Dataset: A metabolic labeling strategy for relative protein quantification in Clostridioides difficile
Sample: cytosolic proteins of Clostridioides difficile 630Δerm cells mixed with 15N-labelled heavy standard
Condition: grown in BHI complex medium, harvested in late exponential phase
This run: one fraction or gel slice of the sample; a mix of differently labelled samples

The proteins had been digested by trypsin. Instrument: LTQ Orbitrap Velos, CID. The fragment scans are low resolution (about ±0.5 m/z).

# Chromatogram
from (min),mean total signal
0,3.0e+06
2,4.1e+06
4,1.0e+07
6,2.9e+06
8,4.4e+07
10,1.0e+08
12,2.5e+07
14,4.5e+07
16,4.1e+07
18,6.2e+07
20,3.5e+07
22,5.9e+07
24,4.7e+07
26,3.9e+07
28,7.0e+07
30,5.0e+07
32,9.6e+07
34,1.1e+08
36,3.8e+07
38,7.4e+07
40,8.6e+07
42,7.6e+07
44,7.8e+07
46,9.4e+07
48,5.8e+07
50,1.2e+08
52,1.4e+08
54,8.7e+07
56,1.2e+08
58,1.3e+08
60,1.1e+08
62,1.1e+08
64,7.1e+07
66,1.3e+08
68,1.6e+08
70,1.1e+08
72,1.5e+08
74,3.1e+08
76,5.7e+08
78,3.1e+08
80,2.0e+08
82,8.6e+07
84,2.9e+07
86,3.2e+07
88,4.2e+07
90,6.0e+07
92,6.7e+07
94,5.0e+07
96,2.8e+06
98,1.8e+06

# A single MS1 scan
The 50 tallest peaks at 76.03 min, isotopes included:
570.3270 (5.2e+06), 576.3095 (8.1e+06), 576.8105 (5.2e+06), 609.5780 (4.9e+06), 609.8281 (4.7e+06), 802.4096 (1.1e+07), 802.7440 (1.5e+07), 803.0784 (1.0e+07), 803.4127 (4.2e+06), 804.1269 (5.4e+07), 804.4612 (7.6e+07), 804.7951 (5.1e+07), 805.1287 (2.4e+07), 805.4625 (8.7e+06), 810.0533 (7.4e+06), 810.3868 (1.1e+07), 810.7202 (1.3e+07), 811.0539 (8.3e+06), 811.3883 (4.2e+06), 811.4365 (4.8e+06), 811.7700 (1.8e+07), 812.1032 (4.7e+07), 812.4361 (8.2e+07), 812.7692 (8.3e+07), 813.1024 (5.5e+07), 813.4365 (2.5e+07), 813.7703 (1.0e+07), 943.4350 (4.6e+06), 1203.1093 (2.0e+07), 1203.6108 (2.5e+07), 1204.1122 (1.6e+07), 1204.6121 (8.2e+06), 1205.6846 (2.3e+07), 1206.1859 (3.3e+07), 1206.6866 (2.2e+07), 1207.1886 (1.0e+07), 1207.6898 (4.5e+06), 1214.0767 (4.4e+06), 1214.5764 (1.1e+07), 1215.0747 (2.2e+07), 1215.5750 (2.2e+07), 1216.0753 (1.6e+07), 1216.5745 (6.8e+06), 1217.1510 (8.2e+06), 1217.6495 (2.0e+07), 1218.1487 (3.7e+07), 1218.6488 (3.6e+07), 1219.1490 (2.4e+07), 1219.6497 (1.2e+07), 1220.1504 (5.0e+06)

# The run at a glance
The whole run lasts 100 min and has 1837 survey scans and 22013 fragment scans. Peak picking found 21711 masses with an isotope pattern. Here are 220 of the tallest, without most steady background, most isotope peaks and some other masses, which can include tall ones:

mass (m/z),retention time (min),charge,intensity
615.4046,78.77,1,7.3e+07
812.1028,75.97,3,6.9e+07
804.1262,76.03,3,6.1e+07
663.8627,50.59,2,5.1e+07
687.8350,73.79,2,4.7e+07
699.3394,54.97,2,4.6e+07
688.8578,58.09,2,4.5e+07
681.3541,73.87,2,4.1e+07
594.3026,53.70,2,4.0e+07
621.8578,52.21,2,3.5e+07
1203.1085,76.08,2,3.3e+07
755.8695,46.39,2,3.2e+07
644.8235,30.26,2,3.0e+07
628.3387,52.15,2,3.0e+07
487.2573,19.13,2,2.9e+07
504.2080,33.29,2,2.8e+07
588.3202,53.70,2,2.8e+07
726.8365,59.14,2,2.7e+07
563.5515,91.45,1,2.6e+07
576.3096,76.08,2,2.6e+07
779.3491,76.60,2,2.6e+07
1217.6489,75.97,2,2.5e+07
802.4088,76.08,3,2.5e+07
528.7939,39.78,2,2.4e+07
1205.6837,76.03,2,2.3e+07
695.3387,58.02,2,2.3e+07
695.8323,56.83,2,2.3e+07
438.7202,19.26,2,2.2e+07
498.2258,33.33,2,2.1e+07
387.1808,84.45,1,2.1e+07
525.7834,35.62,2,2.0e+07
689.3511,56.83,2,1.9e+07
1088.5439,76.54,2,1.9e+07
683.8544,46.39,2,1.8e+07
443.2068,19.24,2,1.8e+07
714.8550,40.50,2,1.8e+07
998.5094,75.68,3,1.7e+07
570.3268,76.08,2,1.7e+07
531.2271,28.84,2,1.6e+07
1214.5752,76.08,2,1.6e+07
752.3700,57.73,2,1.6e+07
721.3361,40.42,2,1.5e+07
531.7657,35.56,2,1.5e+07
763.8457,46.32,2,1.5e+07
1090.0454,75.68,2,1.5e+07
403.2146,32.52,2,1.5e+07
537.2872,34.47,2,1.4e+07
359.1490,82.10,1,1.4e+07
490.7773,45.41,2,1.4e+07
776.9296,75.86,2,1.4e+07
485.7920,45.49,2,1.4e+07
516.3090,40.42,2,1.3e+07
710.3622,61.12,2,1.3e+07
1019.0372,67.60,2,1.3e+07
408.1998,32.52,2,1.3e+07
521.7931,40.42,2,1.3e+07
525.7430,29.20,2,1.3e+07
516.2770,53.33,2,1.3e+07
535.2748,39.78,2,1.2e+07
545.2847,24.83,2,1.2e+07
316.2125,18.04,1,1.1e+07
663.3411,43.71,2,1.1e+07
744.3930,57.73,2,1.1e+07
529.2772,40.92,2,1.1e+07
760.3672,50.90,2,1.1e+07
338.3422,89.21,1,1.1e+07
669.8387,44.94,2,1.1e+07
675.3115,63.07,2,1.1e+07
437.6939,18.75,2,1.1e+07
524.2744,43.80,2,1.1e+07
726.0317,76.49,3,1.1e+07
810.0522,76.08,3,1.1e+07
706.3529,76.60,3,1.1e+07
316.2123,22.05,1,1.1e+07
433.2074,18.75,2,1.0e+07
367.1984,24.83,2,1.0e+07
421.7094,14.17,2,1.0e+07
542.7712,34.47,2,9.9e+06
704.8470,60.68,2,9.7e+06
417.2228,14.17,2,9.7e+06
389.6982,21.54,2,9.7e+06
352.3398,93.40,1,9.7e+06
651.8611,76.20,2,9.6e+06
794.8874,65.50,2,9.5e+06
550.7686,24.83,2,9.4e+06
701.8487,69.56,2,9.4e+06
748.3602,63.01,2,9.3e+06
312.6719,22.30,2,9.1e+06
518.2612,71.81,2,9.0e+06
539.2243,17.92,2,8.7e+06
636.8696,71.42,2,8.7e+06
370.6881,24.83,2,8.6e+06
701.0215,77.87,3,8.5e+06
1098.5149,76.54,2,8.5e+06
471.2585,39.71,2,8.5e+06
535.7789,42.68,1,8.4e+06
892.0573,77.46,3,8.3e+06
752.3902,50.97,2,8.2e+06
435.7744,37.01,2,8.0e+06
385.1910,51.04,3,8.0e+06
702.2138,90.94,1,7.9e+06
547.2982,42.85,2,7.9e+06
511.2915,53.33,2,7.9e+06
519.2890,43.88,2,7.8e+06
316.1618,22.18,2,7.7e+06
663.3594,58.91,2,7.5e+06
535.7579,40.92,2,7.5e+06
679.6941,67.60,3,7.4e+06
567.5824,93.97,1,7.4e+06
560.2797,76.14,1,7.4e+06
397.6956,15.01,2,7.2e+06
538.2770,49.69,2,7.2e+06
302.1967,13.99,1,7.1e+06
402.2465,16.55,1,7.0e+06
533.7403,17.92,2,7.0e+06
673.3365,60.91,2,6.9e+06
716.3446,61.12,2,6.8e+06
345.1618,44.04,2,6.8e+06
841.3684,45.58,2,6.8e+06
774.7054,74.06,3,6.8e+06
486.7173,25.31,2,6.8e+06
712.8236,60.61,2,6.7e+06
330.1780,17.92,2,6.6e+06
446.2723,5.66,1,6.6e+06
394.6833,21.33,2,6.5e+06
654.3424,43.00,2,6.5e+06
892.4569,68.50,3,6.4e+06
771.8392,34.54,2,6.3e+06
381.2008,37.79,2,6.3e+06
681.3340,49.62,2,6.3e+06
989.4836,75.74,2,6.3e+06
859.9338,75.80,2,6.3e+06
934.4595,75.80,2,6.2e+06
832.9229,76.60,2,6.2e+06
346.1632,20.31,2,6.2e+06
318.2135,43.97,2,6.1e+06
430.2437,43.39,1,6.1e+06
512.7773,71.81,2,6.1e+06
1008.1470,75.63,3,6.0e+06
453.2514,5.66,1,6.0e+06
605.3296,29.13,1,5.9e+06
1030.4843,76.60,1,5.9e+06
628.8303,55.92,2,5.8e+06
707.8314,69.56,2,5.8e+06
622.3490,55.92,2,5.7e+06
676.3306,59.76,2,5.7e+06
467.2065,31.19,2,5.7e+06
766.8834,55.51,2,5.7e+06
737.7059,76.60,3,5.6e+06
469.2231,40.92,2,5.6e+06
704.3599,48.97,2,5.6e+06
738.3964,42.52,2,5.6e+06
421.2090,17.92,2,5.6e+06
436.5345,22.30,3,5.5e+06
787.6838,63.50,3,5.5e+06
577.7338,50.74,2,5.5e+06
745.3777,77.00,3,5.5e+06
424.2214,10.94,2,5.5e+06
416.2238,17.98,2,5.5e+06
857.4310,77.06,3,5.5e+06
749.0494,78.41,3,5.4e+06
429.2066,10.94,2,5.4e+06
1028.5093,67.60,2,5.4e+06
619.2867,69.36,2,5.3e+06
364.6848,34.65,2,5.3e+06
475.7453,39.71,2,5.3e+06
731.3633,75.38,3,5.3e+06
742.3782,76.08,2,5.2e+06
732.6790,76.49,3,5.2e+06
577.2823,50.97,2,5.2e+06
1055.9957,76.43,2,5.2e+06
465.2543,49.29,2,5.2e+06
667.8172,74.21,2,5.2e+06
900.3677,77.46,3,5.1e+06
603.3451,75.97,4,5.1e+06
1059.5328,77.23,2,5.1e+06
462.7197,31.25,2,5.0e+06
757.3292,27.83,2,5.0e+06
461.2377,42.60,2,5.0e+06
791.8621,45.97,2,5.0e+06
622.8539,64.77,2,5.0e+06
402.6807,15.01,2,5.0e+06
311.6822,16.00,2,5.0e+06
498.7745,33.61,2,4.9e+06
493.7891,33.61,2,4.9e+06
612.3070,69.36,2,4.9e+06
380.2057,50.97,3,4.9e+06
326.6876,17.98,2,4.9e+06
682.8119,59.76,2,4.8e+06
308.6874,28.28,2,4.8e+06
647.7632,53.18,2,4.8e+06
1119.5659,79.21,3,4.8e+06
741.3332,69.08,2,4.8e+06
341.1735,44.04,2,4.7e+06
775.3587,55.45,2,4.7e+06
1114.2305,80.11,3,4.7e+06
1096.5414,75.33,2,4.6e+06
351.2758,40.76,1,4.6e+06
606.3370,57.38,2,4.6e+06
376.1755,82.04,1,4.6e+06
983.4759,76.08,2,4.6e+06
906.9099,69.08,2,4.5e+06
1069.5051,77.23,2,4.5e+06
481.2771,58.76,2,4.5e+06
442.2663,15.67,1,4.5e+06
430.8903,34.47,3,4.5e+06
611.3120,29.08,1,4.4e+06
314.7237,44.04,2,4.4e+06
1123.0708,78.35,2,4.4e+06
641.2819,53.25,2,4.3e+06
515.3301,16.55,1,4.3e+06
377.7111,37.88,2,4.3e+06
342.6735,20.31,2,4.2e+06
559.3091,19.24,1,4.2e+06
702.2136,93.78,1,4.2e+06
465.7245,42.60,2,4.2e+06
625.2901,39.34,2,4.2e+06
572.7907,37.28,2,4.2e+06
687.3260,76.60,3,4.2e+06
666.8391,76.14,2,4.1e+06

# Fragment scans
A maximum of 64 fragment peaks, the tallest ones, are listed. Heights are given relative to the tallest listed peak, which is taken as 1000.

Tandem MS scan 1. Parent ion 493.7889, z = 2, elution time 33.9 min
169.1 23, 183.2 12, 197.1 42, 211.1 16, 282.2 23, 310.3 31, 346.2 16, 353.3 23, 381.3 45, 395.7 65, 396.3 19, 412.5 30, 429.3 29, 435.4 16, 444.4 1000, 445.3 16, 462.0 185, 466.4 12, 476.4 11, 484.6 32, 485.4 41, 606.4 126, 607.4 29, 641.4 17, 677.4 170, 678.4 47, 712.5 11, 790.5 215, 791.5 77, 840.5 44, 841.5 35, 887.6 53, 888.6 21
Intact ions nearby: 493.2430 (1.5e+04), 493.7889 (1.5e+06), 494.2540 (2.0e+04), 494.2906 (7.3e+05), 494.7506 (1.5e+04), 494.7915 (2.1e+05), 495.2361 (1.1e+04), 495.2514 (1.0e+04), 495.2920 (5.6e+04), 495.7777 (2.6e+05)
Proposed sequence: VPLAIM[Oxidation]AQK
Est. probability: 0.99
Could also be: none close
From: Aldehyde-alcohol dehydrogenase (adhE_1, A0AB74Q8D4)
Fragment assignments:
  606.4 y(5)
  677.4 y(6)
  790.5 y(7)
  887.6 y(8)
  444.4 y(8)^2+
  197.1 b(2)
  310.3 b(3)
  381.3 b(4)
  641.4 b(6)
  712.5 b(7)
  840.5 b(8)
  169.1 a(2)
  282.2 a(3)
  353.3 a(4)
  607.4 y(5) 13C
  678.4 y(6) 13C
  791.5 y(7) 13C
  888.6 y(8) 13C

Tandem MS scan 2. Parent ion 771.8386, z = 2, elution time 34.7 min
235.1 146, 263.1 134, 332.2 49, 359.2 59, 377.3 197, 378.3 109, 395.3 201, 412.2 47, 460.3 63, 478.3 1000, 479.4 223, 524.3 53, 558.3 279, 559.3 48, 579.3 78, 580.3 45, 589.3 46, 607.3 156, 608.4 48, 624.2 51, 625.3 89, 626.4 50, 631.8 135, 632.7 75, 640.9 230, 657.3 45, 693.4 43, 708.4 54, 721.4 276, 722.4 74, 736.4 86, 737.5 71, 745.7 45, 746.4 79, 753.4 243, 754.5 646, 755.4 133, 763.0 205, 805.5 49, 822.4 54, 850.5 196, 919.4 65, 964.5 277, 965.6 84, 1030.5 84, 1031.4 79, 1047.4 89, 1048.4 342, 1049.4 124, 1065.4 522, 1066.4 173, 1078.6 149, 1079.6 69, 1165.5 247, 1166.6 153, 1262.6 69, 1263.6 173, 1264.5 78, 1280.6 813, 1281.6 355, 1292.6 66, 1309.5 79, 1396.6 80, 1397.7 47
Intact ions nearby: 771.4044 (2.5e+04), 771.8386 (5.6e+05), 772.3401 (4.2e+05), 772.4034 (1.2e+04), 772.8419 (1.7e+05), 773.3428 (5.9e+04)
Proposed sequence: YVDSNNENEPFSK
Est. probability: 0.99
Could also be: none close
From: Leucine--tRNA ligase (leuS, Q182K8)
Fragment assignments:
  478.3 y(4)
  607.3 y(5)
  721.4 y(6)
  850.5 y(7)
  964.5 y(8)
  1078.6 y(9)
  1165.5 y(10)
  1280.6 y(11)
  640.9 y(11)^2+
  263.1 b(2)
  579.3 b(5)
  693.4 b(6)
  822.4 b(7)
  1065.4 b(9)
  1309.5 b(11)
  1396.6 b(12)
  460.3 y(4)-H2O
  589.3 y(5)-H2O
  1262.6 y(11)-H2O
  1263.6 y(11)-NH3
  631.8 y(11)-H2O^2+
  805.5 b(7)-NH3
  919.4 b(8)-NH3
  1047.4 b(9)-H2O
  1048.4 b(9)-NH3
  1292.6 b(11)-NH3
  235.1 a(2)
  763.0 precursor-H2O^2+
  479.4 y(4) 13C
  608.4 y(5) 13C
  722.4 y(6) 13C
  965.6 y(8) 13C
  1049.4 b(9)-NH3 13C
  1066.4 b(9) 13C
  1079.6 y(9) 13C
  1166.6 y(10) 13C
  1264.5 y(11)-NH3 13C
  1281.6 y(11) 13C
  1397.7 b(12) 13C

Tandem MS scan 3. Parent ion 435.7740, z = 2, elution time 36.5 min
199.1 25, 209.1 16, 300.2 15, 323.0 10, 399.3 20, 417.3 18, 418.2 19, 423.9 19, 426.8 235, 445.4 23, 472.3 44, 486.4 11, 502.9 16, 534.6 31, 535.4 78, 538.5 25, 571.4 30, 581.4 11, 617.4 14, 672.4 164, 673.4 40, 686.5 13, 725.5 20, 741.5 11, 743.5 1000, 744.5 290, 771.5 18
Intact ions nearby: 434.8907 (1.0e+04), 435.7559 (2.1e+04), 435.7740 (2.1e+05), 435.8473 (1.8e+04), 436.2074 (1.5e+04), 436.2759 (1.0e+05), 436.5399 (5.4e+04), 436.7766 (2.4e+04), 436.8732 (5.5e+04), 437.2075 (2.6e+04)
Proposed sequence: LVSVSLPR
Est. probability: 0.90
Could also be: none close
From: Large ribosomal subunit protein uL5 (rplE, Q18CH2)
Fragment assignments:
  472.3 y(4)
  399.3 b(4)
  581.4 b(6)-H2O
  426.8 precursor-H2O^2+

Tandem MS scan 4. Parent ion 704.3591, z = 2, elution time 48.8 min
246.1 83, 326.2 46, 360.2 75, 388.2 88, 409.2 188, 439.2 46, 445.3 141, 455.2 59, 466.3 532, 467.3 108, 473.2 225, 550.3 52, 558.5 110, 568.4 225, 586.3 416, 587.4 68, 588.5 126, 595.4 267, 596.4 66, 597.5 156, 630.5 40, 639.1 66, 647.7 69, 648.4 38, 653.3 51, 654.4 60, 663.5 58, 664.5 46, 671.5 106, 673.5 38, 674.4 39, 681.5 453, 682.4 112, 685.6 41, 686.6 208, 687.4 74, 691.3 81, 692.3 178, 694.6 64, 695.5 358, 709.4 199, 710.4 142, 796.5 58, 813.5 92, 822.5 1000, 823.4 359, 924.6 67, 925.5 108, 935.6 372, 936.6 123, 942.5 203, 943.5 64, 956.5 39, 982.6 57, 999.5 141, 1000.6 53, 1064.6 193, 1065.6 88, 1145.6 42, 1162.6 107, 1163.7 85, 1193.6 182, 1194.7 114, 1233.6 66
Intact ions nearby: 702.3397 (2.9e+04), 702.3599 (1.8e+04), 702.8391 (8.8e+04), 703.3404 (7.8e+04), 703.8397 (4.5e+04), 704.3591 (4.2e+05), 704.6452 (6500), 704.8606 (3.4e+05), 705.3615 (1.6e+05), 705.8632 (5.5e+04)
Proposed sequence: LTEELINEGYAR
Est. probability: 0.99
Could also be: none close
From: Isoleucine--tRNA ligase (ileS, Q182V2)
Fragment assignments:
  246.1 y(2)
  409.2 y(3)
  466.3 y(4)
  595.4 y(5)
  709.4 y(6)
  822.5 y(7)
  935.6 y(8)
  1064.6 y(9)
  1193.6 y(10)
  597.5 y(10)^2+
  473.2 b(4)
  586.3 b(5)
  813.5 b(7)
  942.5 b(8)
  999.5 b(9)
  1162.6 b(10)
  1233.6 b(11)
  691.3 y(6)-H2O
  692.3 y(6)-NH3
  588.5 y(10)-H2O^2+
  326.2 b(3)-H2O
  455.2 b(4)-H2O
  568.4 b(5)-H2O
  681.5 b(6)-H2O
  796.5 b(7)-NH3
  924.6 b(8)-H2O
  925.5 b(8)-NH3
  982.6 b(9)-NH3
  1145.6 b(10)-NH3
  445.3 a(4)
  695.5 precursor-H2O^2+
  467.3 y(4) 13C
  587.4 b(5) 13C
  596.4 y(5) 13C
  682.4 b(6)-H2O 13C
  823.4 y(7) 13C
  936.6 y(8) 13C
  943.5 b(8) 13C
  1000.6 b(9) 13C
  1065.6 y(9) 13C
  1163.7 b(10) 13C
  1194.7 y(10) 13C

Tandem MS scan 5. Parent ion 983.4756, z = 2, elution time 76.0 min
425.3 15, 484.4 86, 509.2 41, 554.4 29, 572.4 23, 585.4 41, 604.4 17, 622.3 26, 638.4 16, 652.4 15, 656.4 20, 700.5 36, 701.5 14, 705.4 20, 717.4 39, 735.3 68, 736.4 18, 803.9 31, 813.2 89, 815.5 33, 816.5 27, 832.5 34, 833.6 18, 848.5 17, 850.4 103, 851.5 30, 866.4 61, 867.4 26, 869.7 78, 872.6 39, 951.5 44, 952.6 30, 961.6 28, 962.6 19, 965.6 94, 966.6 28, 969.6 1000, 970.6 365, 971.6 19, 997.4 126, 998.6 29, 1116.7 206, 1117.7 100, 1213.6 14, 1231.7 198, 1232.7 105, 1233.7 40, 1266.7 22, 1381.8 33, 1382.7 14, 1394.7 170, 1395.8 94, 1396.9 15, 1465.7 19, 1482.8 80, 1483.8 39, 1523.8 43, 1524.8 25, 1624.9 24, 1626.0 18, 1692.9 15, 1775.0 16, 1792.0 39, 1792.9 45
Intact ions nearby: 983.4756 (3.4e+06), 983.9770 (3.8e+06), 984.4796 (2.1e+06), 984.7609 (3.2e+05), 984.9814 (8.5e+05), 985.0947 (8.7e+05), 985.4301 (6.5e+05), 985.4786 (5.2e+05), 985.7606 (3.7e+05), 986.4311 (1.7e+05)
Proposed sequence: DLLTEYDFPGDDTPIVR
Est. probability: 0.99
Could also be: none close
From: Elongation factor Tu (tuf1, Q18CE4)
Fragment assignments:
  484.4 y(4)
  585.4 y(5)
  700.5 y(6)
  815.5 y(7)
  872.6 y(8)
  969.6 y(9)
  1116.7 y(10)
  1231.7 y(11)
  1394.7 y(12)
  1523.8 y(13)
  1624.9 y(14)
  813.2 y(14)^2+
  869.7 y(15)^2+
  572.4 b(5)
  735.3 b(6)
  850.4 b(7)
  997.4 b(8)
  1266.7 b(11)
  1381.8 b(12)
  1482.8 b(13)
  1692.9 b(15)
  1792.0 b(16)
  951.5 y(9)-H2O
  1213.6 y(11)-H2O
  425.3 b(4)-H2O
  554.4 b(5)-H2O
  717.4 b(6)-H2O
  832.5 b(7)-H2O
  701.5 y(6) 13C
  736.4 b(6) 13C
  833.6 b(7)-H2O 13C
  851.5 b(7) 13C
  970.6 y(9) 13C
  998.6 b(8) 13C
  1117.7 y(10) 13C
  1232.7 y(11) 13C
  1382.7 b(12) 13C
  1395.8 y(12) 13C
  1483.8 b(13) 13C
  1524.8 y(13) 13C
  1626.0 y(14) 13C
  1792.9 b(16) 13C

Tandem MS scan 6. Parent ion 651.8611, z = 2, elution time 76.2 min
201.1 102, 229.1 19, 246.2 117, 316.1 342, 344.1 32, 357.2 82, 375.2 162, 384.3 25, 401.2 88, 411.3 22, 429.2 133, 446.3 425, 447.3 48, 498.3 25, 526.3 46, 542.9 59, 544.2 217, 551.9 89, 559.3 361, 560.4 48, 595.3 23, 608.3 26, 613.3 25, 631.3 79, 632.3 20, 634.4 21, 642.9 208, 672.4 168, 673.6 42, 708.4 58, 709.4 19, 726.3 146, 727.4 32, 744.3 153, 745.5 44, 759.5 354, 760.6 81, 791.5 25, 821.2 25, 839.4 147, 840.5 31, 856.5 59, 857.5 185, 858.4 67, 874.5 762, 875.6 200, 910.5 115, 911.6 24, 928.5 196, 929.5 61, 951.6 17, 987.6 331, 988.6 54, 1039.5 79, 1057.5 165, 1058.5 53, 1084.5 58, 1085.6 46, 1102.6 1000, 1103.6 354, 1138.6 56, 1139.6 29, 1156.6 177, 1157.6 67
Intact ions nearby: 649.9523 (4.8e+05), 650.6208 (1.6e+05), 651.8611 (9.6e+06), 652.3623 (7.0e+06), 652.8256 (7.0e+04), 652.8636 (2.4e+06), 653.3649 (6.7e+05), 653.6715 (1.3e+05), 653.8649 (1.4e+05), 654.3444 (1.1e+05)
Proposed sequence: SLDLDSIIAEVK
Est. probability: 0.99
Could also be: none close
From: Keratin, type II cytoskeletal 1 (KRT1, P04264, Homo sapiens) (or a close relative), a common contaminant
Fragment assignments:
  246.2 y(2)
  375.2 y(3)
  446.3 y(4)
  559.3 y(5)
  672.4 y(6)
  759.5 y(7)
  874.5 y(8)
  987.6 y(9)
  1102.6 y(10)
  551.9 y(10)^2+
  608.3 y(11)^2+
  201.1 b(2)
  316.1 b(3)
  429.2 b(4)
  544.2 b(5)
  631.3 b(6)
  744.3 b(7)
  857.5 b(8)
  928.5 b(9)
  1057.5 b(10)
  1156.6 b(11)
  229.1 y(2)-NH3
  357.2 y(3)-H2O
  856.5 y(8)-H2O
  1084.5 y(10)-H2O
  411.3 b(4)-H2O
  526.3 b(5)-H2O
  613.3 b(6)-H2O
  726.3 b(7)-H2O
  839.4 b(8)-H2O
  910.5 b(9)-H2O
  1039.5 b(10)-H2O
  1138.6 b(11)-H2O
  401.2 a(4)
  642.9 precursor-H2O^2+
  447.3 y(4) 13C
  560.4 y(5) 13C
  632.3 b(6) 13C
  673.6 y(6) 13C
  745.5 b(7) 13C
  760.6 y(7) 13C
  840.5 b(8)-H2O 13C
  858.4 b(8) 13C
  875.6 y(8) 13C
  911.6 b(9)-H2O 13C
  929.5 b(9) 13C
  988.6 y(9) 13C
  1058.5 b(10) 13C
  1103.6 y(10) 13C
  1157.6 b(11) 13C

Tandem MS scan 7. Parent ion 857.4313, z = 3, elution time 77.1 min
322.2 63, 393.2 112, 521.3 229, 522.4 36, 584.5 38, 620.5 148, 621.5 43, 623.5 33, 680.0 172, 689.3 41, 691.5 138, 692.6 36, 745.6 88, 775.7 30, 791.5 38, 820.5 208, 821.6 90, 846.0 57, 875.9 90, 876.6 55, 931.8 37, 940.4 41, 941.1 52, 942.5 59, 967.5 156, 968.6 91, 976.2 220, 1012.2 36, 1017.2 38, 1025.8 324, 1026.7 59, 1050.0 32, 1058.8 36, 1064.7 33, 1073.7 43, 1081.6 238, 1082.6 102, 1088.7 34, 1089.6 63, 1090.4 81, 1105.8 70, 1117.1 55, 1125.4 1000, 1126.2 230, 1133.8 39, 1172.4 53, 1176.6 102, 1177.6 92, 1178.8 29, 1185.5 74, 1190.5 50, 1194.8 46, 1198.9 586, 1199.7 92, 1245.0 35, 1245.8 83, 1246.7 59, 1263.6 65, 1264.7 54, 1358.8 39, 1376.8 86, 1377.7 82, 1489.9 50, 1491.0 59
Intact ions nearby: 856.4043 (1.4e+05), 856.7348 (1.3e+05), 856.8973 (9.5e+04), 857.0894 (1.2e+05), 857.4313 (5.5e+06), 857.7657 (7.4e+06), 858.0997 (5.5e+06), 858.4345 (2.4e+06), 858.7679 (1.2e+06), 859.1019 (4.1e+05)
Proposed sequence: VELLENEDYASLLNFEAVQAFR
Est. probability: 0.99
Could also be: none close
From: Pyruvate:ferredoxin oxidoreductase (pfo, Q183B6)
Fragment assignments:
  322.2 y(2)
  393.2 y(3)
  521.3 y(4)
  620.5 y(5)
  691.5 y(6)
  820.5 y(7)
  967.5 y(8)
  1081.6 y(9)
  1194.8 y(10)
  1058.8 y(18)^2+
  584.5 b(5)
  942.5 b(8)
  1263.6 b(11)
  1489.9 b(13)
  745.6 b(13)^2+
  875.9 b(15)^2+
  940.4 b(16)^2+
  976.2 b(17)^2+
  1025.8 b(18)^2+
  1089.6 b(19)^2+
  1125.4 b(20)^2+
  1198.9 b(21)^2+
  623.5 b(11)-H2O^2+
  680.0 b(12)-H2O^2+
  1176.6 b(10) or y(10)-H2O
  1376.8 b(12) or y(12)-H2O
  522.4 y(4) 13C
  621.5 y(5) 13C
  692.6 y(6) 13C
  821.6 y(7) 13C
  968.6 y(8) 13C
  1082.6 y(9) 13C
  1264.7 b(11) 13C

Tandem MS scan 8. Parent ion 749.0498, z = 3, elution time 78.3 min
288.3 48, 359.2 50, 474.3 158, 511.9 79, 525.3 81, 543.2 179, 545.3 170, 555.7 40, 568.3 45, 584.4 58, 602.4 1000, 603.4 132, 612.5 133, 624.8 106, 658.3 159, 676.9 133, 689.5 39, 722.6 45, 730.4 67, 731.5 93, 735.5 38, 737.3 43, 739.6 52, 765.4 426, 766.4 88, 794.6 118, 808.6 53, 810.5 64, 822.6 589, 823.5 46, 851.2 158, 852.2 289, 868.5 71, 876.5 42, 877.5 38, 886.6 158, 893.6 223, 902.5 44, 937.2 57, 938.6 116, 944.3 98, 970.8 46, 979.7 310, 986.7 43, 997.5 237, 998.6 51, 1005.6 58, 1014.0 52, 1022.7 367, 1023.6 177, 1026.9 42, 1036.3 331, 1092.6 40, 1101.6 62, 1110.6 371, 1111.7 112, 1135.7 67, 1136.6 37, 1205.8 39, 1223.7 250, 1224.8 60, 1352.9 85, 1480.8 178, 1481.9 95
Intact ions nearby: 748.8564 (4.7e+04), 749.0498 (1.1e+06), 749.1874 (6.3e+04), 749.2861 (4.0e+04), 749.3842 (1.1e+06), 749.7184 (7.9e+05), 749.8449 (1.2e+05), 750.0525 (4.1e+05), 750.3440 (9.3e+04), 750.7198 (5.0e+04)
Proposed sequence: SLGN[Deamidated]GIDPLEIIEQYGADALR
Est. probability: 0.90
Could also be: none close
From: Valine--tRNA ligase (valS, Q180A1)
Fragment assignments:
  288.3 y(2)
  359.2 y(3)
  474.3 y(4)
  545.3 y(5)
  602.4 y(6)
  765.4 y(7)
  893.6 y(8)
  511.9 y(9)^2+
  1135.7 y(10)
  568.3 y(10)^2+
  624.8 y(11)^2+
  689.5 y(12)^2+
  794.6 y(14)^2+
  852.2 y(15)^2+
  937.2 y(17)^2+
  543.2 b(6)
  658.3 b(7)
  868.5 b(9)
  997.5 b(10)
  1110.6 b(11)
  555.7 b(11)^2+
  1223.7 b(12)
  612.5 b(12)^2+
  676.9 b(13)^2+
  1480.8 b(14)
  822.6 b(15)^2+
  851.2 b(16)^2+
  886.6 b(17)^2+
  944.3 b(18)^2+
  979.7 b(19)^2+
  1036.3 b(20)^2+
  584.4 y(6)-H2O
  876.5 y(8)-NH3
  1005.6 y(9)-NH3
  525.3 b(6)-H2O
  1092.6 b(11)-H2O
  1205.8 b(12)-H2O
  1022.7 y(9) or y(19)^2+
  603.4 y(6) 13C
  766.4 y(7) 13C
  998.6 b(10) 13C
  1111.7 b(11) 13C
  1136.6 y(10) 13C
  1224.8 b(12) 13C
  1481.9 b(14) 13C

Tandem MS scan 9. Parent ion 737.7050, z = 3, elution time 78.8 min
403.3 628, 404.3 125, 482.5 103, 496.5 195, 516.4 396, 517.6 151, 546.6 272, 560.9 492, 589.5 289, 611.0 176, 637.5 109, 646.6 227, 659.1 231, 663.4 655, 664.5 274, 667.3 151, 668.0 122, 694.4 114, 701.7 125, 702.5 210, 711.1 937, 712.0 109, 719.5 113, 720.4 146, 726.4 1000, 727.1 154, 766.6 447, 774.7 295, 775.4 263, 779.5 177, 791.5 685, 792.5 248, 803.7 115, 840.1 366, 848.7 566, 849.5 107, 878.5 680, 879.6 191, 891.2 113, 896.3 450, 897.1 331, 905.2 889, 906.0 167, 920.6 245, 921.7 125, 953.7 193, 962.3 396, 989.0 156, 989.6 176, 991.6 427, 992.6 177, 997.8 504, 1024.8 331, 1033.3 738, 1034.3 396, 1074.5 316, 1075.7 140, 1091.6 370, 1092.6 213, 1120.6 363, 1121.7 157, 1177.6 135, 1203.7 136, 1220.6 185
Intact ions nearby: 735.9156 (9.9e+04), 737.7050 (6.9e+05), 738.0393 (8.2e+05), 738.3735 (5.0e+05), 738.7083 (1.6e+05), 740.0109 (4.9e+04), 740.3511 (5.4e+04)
Proposed sequence: LGEHNIDVLEGNEQFINAAK
Est. probability: 0.99
Could also be: none close
From: Trypsin (P00761, Sus scrofa), a common contaminant
Fragment assignments:
  403.3 y(4)
  516.4 y(5)
  663.4 y(6)
  791.5 y(7)
  920.6 y(8)
  1091.6 y(10)
  546.6 y(10)^2+
  1220.6 y(11)
  611.0 y(11)^2+
  667.3 y(12)^2+
  779.5 b(7)
  878.5 b(8)
  991.6 b(9)
  496.5 b(9)^2+
  1120.6 b(10)
  560.9 b(10)^2+
  1177.6 b(11)
  589.5 b(11)^2+
  646.6 b(12)^2+
  711.1 b(13)^2+
  848.7 b(15)^2+
  905.2 b(16)^2+
  962.3 b(17)^2+
  997.8 b(18)^2+
  1033.3 b(19)^2+
  637.5 b(12)-H2O^2+
  774.7 y(14)^2+ or b(14)^2+
  404.3 y(4) 13C
  792.5 y(7) 13C
  879.6 b(8) 13C
  921.7 y(8) 13C
  992.6 b(9) 13C
  1092.6 y(10) 13C
  1121.7 b(10) 13C

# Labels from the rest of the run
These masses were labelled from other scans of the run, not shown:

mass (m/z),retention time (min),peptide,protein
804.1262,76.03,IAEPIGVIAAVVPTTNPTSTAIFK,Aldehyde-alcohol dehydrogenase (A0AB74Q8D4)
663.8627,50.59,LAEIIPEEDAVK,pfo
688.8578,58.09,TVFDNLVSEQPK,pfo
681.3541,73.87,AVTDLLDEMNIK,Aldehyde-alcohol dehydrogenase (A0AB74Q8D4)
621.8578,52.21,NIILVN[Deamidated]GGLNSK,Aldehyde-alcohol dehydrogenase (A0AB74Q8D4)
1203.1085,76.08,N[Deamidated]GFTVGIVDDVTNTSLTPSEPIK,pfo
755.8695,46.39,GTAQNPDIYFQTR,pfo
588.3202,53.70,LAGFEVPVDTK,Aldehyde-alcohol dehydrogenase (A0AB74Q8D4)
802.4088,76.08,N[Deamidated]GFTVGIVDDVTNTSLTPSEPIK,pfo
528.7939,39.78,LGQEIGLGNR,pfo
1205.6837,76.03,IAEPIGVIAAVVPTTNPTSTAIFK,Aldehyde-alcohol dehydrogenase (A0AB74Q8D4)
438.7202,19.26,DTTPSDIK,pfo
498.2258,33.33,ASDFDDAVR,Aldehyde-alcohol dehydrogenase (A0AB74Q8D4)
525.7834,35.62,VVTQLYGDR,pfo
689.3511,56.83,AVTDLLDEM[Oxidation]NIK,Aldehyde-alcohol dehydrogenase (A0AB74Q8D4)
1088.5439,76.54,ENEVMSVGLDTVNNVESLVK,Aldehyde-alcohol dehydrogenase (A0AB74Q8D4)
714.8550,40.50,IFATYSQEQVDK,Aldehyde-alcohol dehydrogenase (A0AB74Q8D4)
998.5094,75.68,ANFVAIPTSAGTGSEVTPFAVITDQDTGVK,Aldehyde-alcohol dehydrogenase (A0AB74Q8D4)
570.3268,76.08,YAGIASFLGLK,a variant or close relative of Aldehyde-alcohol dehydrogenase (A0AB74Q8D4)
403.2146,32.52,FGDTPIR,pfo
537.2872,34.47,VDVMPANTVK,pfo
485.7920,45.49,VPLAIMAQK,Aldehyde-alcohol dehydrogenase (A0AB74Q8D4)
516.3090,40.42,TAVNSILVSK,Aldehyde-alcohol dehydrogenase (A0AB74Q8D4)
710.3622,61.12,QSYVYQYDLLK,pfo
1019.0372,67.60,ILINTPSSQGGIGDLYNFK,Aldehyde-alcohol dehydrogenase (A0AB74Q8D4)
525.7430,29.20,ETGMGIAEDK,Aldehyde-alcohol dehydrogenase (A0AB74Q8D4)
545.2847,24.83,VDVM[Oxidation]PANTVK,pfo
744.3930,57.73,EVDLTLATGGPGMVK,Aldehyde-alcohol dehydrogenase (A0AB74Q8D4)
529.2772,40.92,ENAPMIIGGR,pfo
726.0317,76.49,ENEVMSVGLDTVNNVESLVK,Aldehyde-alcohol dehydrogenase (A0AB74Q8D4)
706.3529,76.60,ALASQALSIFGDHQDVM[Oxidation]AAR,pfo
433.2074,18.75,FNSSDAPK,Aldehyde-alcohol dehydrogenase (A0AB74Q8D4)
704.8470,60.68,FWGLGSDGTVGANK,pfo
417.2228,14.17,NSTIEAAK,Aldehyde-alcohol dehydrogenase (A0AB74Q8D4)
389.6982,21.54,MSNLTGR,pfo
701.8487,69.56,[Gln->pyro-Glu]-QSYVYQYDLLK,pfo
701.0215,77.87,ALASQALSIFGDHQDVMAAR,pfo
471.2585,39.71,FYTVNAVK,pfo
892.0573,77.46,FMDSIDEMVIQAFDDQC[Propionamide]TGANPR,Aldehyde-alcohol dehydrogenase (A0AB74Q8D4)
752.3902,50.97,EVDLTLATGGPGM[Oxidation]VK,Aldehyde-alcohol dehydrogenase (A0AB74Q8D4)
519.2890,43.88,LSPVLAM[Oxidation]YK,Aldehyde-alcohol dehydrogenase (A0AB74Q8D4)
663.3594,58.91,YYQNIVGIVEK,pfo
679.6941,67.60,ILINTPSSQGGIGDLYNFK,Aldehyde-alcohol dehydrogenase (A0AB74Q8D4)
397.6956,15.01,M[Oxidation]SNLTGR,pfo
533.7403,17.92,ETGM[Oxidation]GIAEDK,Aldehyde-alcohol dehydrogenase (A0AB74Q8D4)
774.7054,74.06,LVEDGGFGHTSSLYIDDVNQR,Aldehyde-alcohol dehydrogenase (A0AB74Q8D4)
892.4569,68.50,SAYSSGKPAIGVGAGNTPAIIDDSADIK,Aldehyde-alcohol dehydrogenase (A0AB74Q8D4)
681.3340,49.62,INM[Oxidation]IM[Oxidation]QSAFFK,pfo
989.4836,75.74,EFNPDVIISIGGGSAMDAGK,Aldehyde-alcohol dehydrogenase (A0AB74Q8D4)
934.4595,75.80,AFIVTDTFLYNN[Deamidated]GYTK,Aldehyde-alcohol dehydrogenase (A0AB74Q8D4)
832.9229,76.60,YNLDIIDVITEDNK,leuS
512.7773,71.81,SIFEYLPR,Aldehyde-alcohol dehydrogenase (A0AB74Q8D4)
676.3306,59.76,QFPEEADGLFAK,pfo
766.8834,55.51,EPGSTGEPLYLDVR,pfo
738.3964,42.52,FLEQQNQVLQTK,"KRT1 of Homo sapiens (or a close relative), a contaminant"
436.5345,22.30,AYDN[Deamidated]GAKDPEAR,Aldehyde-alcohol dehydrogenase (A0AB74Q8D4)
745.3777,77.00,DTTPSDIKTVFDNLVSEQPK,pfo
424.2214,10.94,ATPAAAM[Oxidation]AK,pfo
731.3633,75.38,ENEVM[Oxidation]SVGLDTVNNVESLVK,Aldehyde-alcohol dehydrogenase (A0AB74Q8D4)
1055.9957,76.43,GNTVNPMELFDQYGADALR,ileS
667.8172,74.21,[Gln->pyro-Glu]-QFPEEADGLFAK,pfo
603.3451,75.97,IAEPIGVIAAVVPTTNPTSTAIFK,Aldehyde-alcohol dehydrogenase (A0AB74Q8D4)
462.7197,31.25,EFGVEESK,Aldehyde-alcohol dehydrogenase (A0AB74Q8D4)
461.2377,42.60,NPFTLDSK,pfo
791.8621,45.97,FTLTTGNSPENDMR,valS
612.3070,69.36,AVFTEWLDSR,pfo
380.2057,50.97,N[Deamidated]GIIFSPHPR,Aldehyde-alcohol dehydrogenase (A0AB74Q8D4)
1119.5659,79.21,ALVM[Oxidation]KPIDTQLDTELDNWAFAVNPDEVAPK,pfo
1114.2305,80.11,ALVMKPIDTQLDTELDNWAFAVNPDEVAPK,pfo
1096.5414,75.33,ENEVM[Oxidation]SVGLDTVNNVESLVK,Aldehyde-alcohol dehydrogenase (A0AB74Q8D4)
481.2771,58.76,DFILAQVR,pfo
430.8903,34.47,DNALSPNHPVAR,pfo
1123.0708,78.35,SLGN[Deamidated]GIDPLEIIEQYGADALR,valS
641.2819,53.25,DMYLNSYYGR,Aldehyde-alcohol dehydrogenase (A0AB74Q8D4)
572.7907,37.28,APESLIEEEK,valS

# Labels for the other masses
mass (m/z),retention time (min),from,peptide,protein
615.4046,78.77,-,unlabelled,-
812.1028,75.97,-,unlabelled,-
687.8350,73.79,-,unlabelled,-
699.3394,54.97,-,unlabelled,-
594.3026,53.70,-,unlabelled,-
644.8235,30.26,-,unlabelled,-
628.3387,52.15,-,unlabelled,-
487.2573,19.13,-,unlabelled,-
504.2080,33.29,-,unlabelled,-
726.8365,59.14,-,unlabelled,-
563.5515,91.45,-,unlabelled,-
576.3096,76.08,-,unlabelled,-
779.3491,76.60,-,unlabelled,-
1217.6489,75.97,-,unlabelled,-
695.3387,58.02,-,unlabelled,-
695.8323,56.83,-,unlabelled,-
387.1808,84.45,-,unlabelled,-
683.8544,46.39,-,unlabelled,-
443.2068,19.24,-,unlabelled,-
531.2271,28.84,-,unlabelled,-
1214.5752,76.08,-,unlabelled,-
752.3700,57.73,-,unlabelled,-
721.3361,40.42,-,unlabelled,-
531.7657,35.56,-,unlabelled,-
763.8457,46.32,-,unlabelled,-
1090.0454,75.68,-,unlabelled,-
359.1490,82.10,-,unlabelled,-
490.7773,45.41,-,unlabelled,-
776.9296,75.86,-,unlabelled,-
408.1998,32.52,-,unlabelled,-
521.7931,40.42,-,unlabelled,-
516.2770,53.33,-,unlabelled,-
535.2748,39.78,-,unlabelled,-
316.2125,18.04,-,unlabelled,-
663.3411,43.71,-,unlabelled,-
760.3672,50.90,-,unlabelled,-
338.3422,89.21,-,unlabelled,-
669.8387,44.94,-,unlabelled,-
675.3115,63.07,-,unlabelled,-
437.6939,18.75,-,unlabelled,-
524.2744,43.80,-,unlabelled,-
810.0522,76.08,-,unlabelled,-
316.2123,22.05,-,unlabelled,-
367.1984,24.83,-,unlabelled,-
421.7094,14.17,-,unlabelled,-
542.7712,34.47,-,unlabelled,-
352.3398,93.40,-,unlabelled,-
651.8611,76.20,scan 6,SLDLDSIIAEVK,"KRT1 of Homo sapiens (or a close relative), a contaminant"
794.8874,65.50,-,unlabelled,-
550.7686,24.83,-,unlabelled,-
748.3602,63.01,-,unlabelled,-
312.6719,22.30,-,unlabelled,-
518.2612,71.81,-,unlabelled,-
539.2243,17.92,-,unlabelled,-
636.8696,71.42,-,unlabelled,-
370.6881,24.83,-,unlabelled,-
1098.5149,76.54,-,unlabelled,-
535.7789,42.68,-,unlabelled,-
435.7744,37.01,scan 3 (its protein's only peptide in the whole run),LVSVSLPR,rplE (rests on one peptide)
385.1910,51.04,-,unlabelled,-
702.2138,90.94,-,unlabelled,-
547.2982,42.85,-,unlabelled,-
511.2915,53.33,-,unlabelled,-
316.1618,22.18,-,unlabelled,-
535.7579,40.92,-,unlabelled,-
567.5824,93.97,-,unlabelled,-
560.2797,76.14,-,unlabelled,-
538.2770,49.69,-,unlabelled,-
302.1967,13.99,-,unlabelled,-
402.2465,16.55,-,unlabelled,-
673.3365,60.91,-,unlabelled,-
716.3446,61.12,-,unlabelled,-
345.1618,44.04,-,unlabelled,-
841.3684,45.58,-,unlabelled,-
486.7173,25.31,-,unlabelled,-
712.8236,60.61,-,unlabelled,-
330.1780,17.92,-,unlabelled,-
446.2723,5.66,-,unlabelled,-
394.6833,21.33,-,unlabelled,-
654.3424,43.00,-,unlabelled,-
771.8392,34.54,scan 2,YVDSNNENEPFSK,leuS
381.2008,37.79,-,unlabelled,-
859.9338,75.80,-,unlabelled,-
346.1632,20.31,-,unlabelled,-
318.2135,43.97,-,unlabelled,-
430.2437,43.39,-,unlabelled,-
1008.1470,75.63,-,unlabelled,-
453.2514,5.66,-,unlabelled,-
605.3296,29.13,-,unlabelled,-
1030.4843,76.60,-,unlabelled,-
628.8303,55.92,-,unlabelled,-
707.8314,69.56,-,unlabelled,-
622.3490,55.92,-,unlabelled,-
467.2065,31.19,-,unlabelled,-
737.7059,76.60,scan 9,LGEHNIDVLEGNEQFINAAK,"Trypsin (P00761) of Sus scrofa, a contaminant"
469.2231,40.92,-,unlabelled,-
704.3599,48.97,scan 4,LTEELINEGYAR,ileS
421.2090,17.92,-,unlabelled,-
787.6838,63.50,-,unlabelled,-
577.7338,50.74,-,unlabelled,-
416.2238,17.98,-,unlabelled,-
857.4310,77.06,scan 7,VELLENEDYASLLNFEAVQAFR,pfo
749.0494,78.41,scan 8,SLGN[Deamidated]GIDPLEIIEQYGADALR,valS
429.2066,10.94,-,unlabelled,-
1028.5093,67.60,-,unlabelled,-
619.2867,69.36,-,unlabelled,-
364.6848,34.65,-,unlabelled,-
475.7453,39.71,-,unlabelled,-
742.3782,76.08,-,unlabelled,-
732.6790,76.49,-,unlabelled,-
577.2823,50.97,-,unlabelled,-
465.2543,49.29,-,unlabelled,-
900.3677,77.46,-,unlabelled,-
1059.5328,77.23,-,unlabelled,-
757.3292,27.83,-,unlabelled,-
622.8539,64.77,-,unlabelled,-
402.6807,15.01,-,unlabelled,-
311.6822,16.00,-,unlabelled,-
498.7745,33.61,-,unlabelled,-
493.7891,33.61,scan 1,VPLAIM[Oxidation]AQK,Aldehyde-alcohol dehydrogenase (A0AB74Q8D4)
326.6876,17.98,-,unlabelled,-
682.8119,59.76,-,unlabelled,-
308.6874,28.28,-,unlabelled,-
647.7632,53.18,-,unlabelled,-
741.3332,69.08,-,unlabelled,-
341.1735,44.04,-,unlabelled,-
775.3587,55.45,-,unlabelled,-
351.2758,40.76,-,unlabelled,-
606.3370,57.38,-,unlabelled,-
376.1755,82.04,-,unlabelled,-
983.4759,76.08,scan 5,DLLTEYDFPGDDTPIVR,tuf1
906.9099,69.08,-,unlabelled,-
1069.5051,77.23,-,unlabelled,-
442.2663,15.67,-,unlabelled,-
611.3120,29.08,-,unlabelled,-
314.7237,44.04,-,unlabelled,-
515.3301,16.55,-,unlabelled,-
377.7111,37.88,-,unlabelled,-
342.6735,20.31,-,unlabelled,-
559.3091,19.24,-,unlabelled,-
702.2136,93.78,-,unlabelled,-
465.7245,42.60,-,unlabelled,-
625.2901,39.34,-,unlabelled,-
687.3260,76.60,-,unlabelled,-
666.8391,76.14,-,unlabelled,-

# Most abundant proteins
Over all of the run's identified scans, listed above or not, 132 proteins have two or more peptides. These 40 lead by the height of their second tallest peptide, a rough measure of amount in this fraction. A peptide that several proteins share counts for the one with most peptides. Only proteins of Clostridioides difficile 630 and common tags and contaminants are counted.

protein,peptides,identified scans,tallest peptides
"Pyruvate:ferredoxin oxidoreductase (pfo, Q183B6)",75,1103,5.1e+07 4.5e+07 3.3e+07
"Aldehyde-alcohol dehydrogenase (adhE_1, A0AB74Q8D4)",79,989,6.1e+07 4.1e+07 3.5e+07
"Leucine--tRNA ligase (leuS, Q182K8)",36,144,6.3e+06 6.2e+06 3.8e+06
"Keratin, type II cytoskeletal 1 (KRT1, P04264, Homo sapiens), a common contaminant",32,94,9.6e+06 5.6e+06 2.9e+06
"Trypsin (P00761, Sus scrofa), a common contaminant",7,48,1.4e+07 5.6e+06 2.8e+06
"Isoleucine--tRNA ligase (ileS, Q182V2)",47,220,5.6e+06 5.3e+06 5.2e+06
"Valine--tRNA ligase (valS, Q180A1)",24,100,5.4e+06 5.0e+06 4.2e+06
"Elongation factor G (fusA, Q18CF4)",22,57,3.4e+06 3.2e+06 2.1e+06
"DNA gyrase subunit A (gyrA, Q18C90)",29,70,3.9e+06 2.9e+06 1.5e+06
"Phenylalanine--tRNA ligase beta subunit (pheT, Q189P6)",26,82,2.7e+06 2.0e+06 2.0e+06
"Alanine--tRNA ligase (alaS, Q18BE7)",33,103,3.0e+06 1.9e+06 1.7e+06
"Hemagglutinin/adhesin cwpV (cwpV, Q188W0)",20,64,2.8e+06 1.8e+06 1.6e+06
"Protein translocase subunit SecA 1 (secA1, Q18CN0)",38,108,3.4e+06 1.7e+06 1.6e+06
"Pyruvate carboxylase (pycA, Q18CA4)",36,79,3.0e+06 1.7e+06 1.2e+06
"Keratin, type I cytoskeletal 9 (KRT9, P35527, Homo sapiens), a common contaminant",21,67,2.0e+06 1.6e+06 1.5e+06
"Keratin, type I cytoskeletal 10 (KRT10, P13645, Homo sapiens), a common contaminant",19,66,2.0e+06 1.5e+06 1.4e+06
"Elongation factor Tu (tuf1, Q18CE4)",12,25,4.6e+06 1.3e+06 9.8e+05
"Penicillin-binding protein 1A (CD630_07810, Q189X7)",26,42,1.1e+06 1.0e+06 7.3e+05
"Keratin, type II cytoskeletal 2 epidermal (KRT2, P35908, Homo sapiens), a common contaminant",19,35,2.3e+06 9.4e+05 7.6e+05
"Sporulation protein (CD630_27170, Q183F0)",26,45,1.2e+06 9.3e+05 8.1e+05
"Oxidoreductase (CD630_16230, Q186H7)",18,39,1.1e+06 9.0e+05 8.3e+05
"Acyl-CoA dehydrogenase, short-chain specific (acdB, Q188I5)",15,26,9.2e+05 8.8e+05 5.9e+05
"Carbamoyl phosphate synthase large chain (carB1, Q181J0)",19,36,9.0e+05 8.7e+05 7.4e+05
"Class III stress response-related ATPase, AAA+ superfamily (clpC, Q18CA9)",23,36,8.3e+05 7.7e+05 5.2e+05
"Formate acetyltransferase (plfB, Q189V5)",20,47,9.5e+05 7.3e+05 6.8e+05
"Protein translocase subunit SecA 2 (secA2, Q183M9)",13,16,9.8e+05 7.3e+05 6.7e+05
"Alpha-mannosidase (CD630_30120, Q184K1)",17,28,2.6e+06 7.0e+05 6.3e+05
"Proline--tRNA ligase 2 (proS2, Q18CD7)",10,28,1.2e+06 7.0e+05 5.2e+05
"Magnesium-transporting ATPase, P-type 1 (mgtA, Q180M0)",14,22,7.0e+05 6.8e+05 3.9e+05
"Enolase (eno, Q181T5)",6,10,8.9e+05 6.7e+05 4.0e+05
"Pyruvate kinase (pyk, Q180P2)",14,25,1.1e+06 6.3e+05 6.1e+05
"Phosphoribosylformylglycinamidine synthase (purL, Q18CW3)",33,48,6.3e+05 5.9e+05 4.0e+05
"Transcription-repair-coupling factor (mfd, Q181A0)",20,23,7.4e+05 5.7e+05 4.1e+05
"Alpha-subunit of electron transfer flavoprotein (etfA1, Q188I8)",7,8,8.8e+05 5.3e+05 2.3e+05
"Precursor of the S-layer proteins (slpA, Q183M8)",24,42,7.3e+05 5.0e+05 4.4e+05
"DNA mismatch repair protein MutS (mutS, Q187T6)",21,35,5.0e+05 4.7e+05 4.6e+05
"Xanthine dehydrogenase subunit XdhD,molybdopterin-binding (XdhD, Q188G6)",17,29,7.7e+05 4.5e+05 3.3e+05
"Oxidative stress glutamate synthase (CD630_08280, Q18A21)",10,18,6.7e+05 4.0e+05 3.3e+05
"NAD-specific glutamate dehydrogenase (gluD, P27346)",8,12,4.0e+05 4.0e+05 3.4e+05
"DNA-directed RNA polymerase subunit beta' (rpoC, Q18CF3)",14,18,6.2e+05 3.8e+05 3.6e+05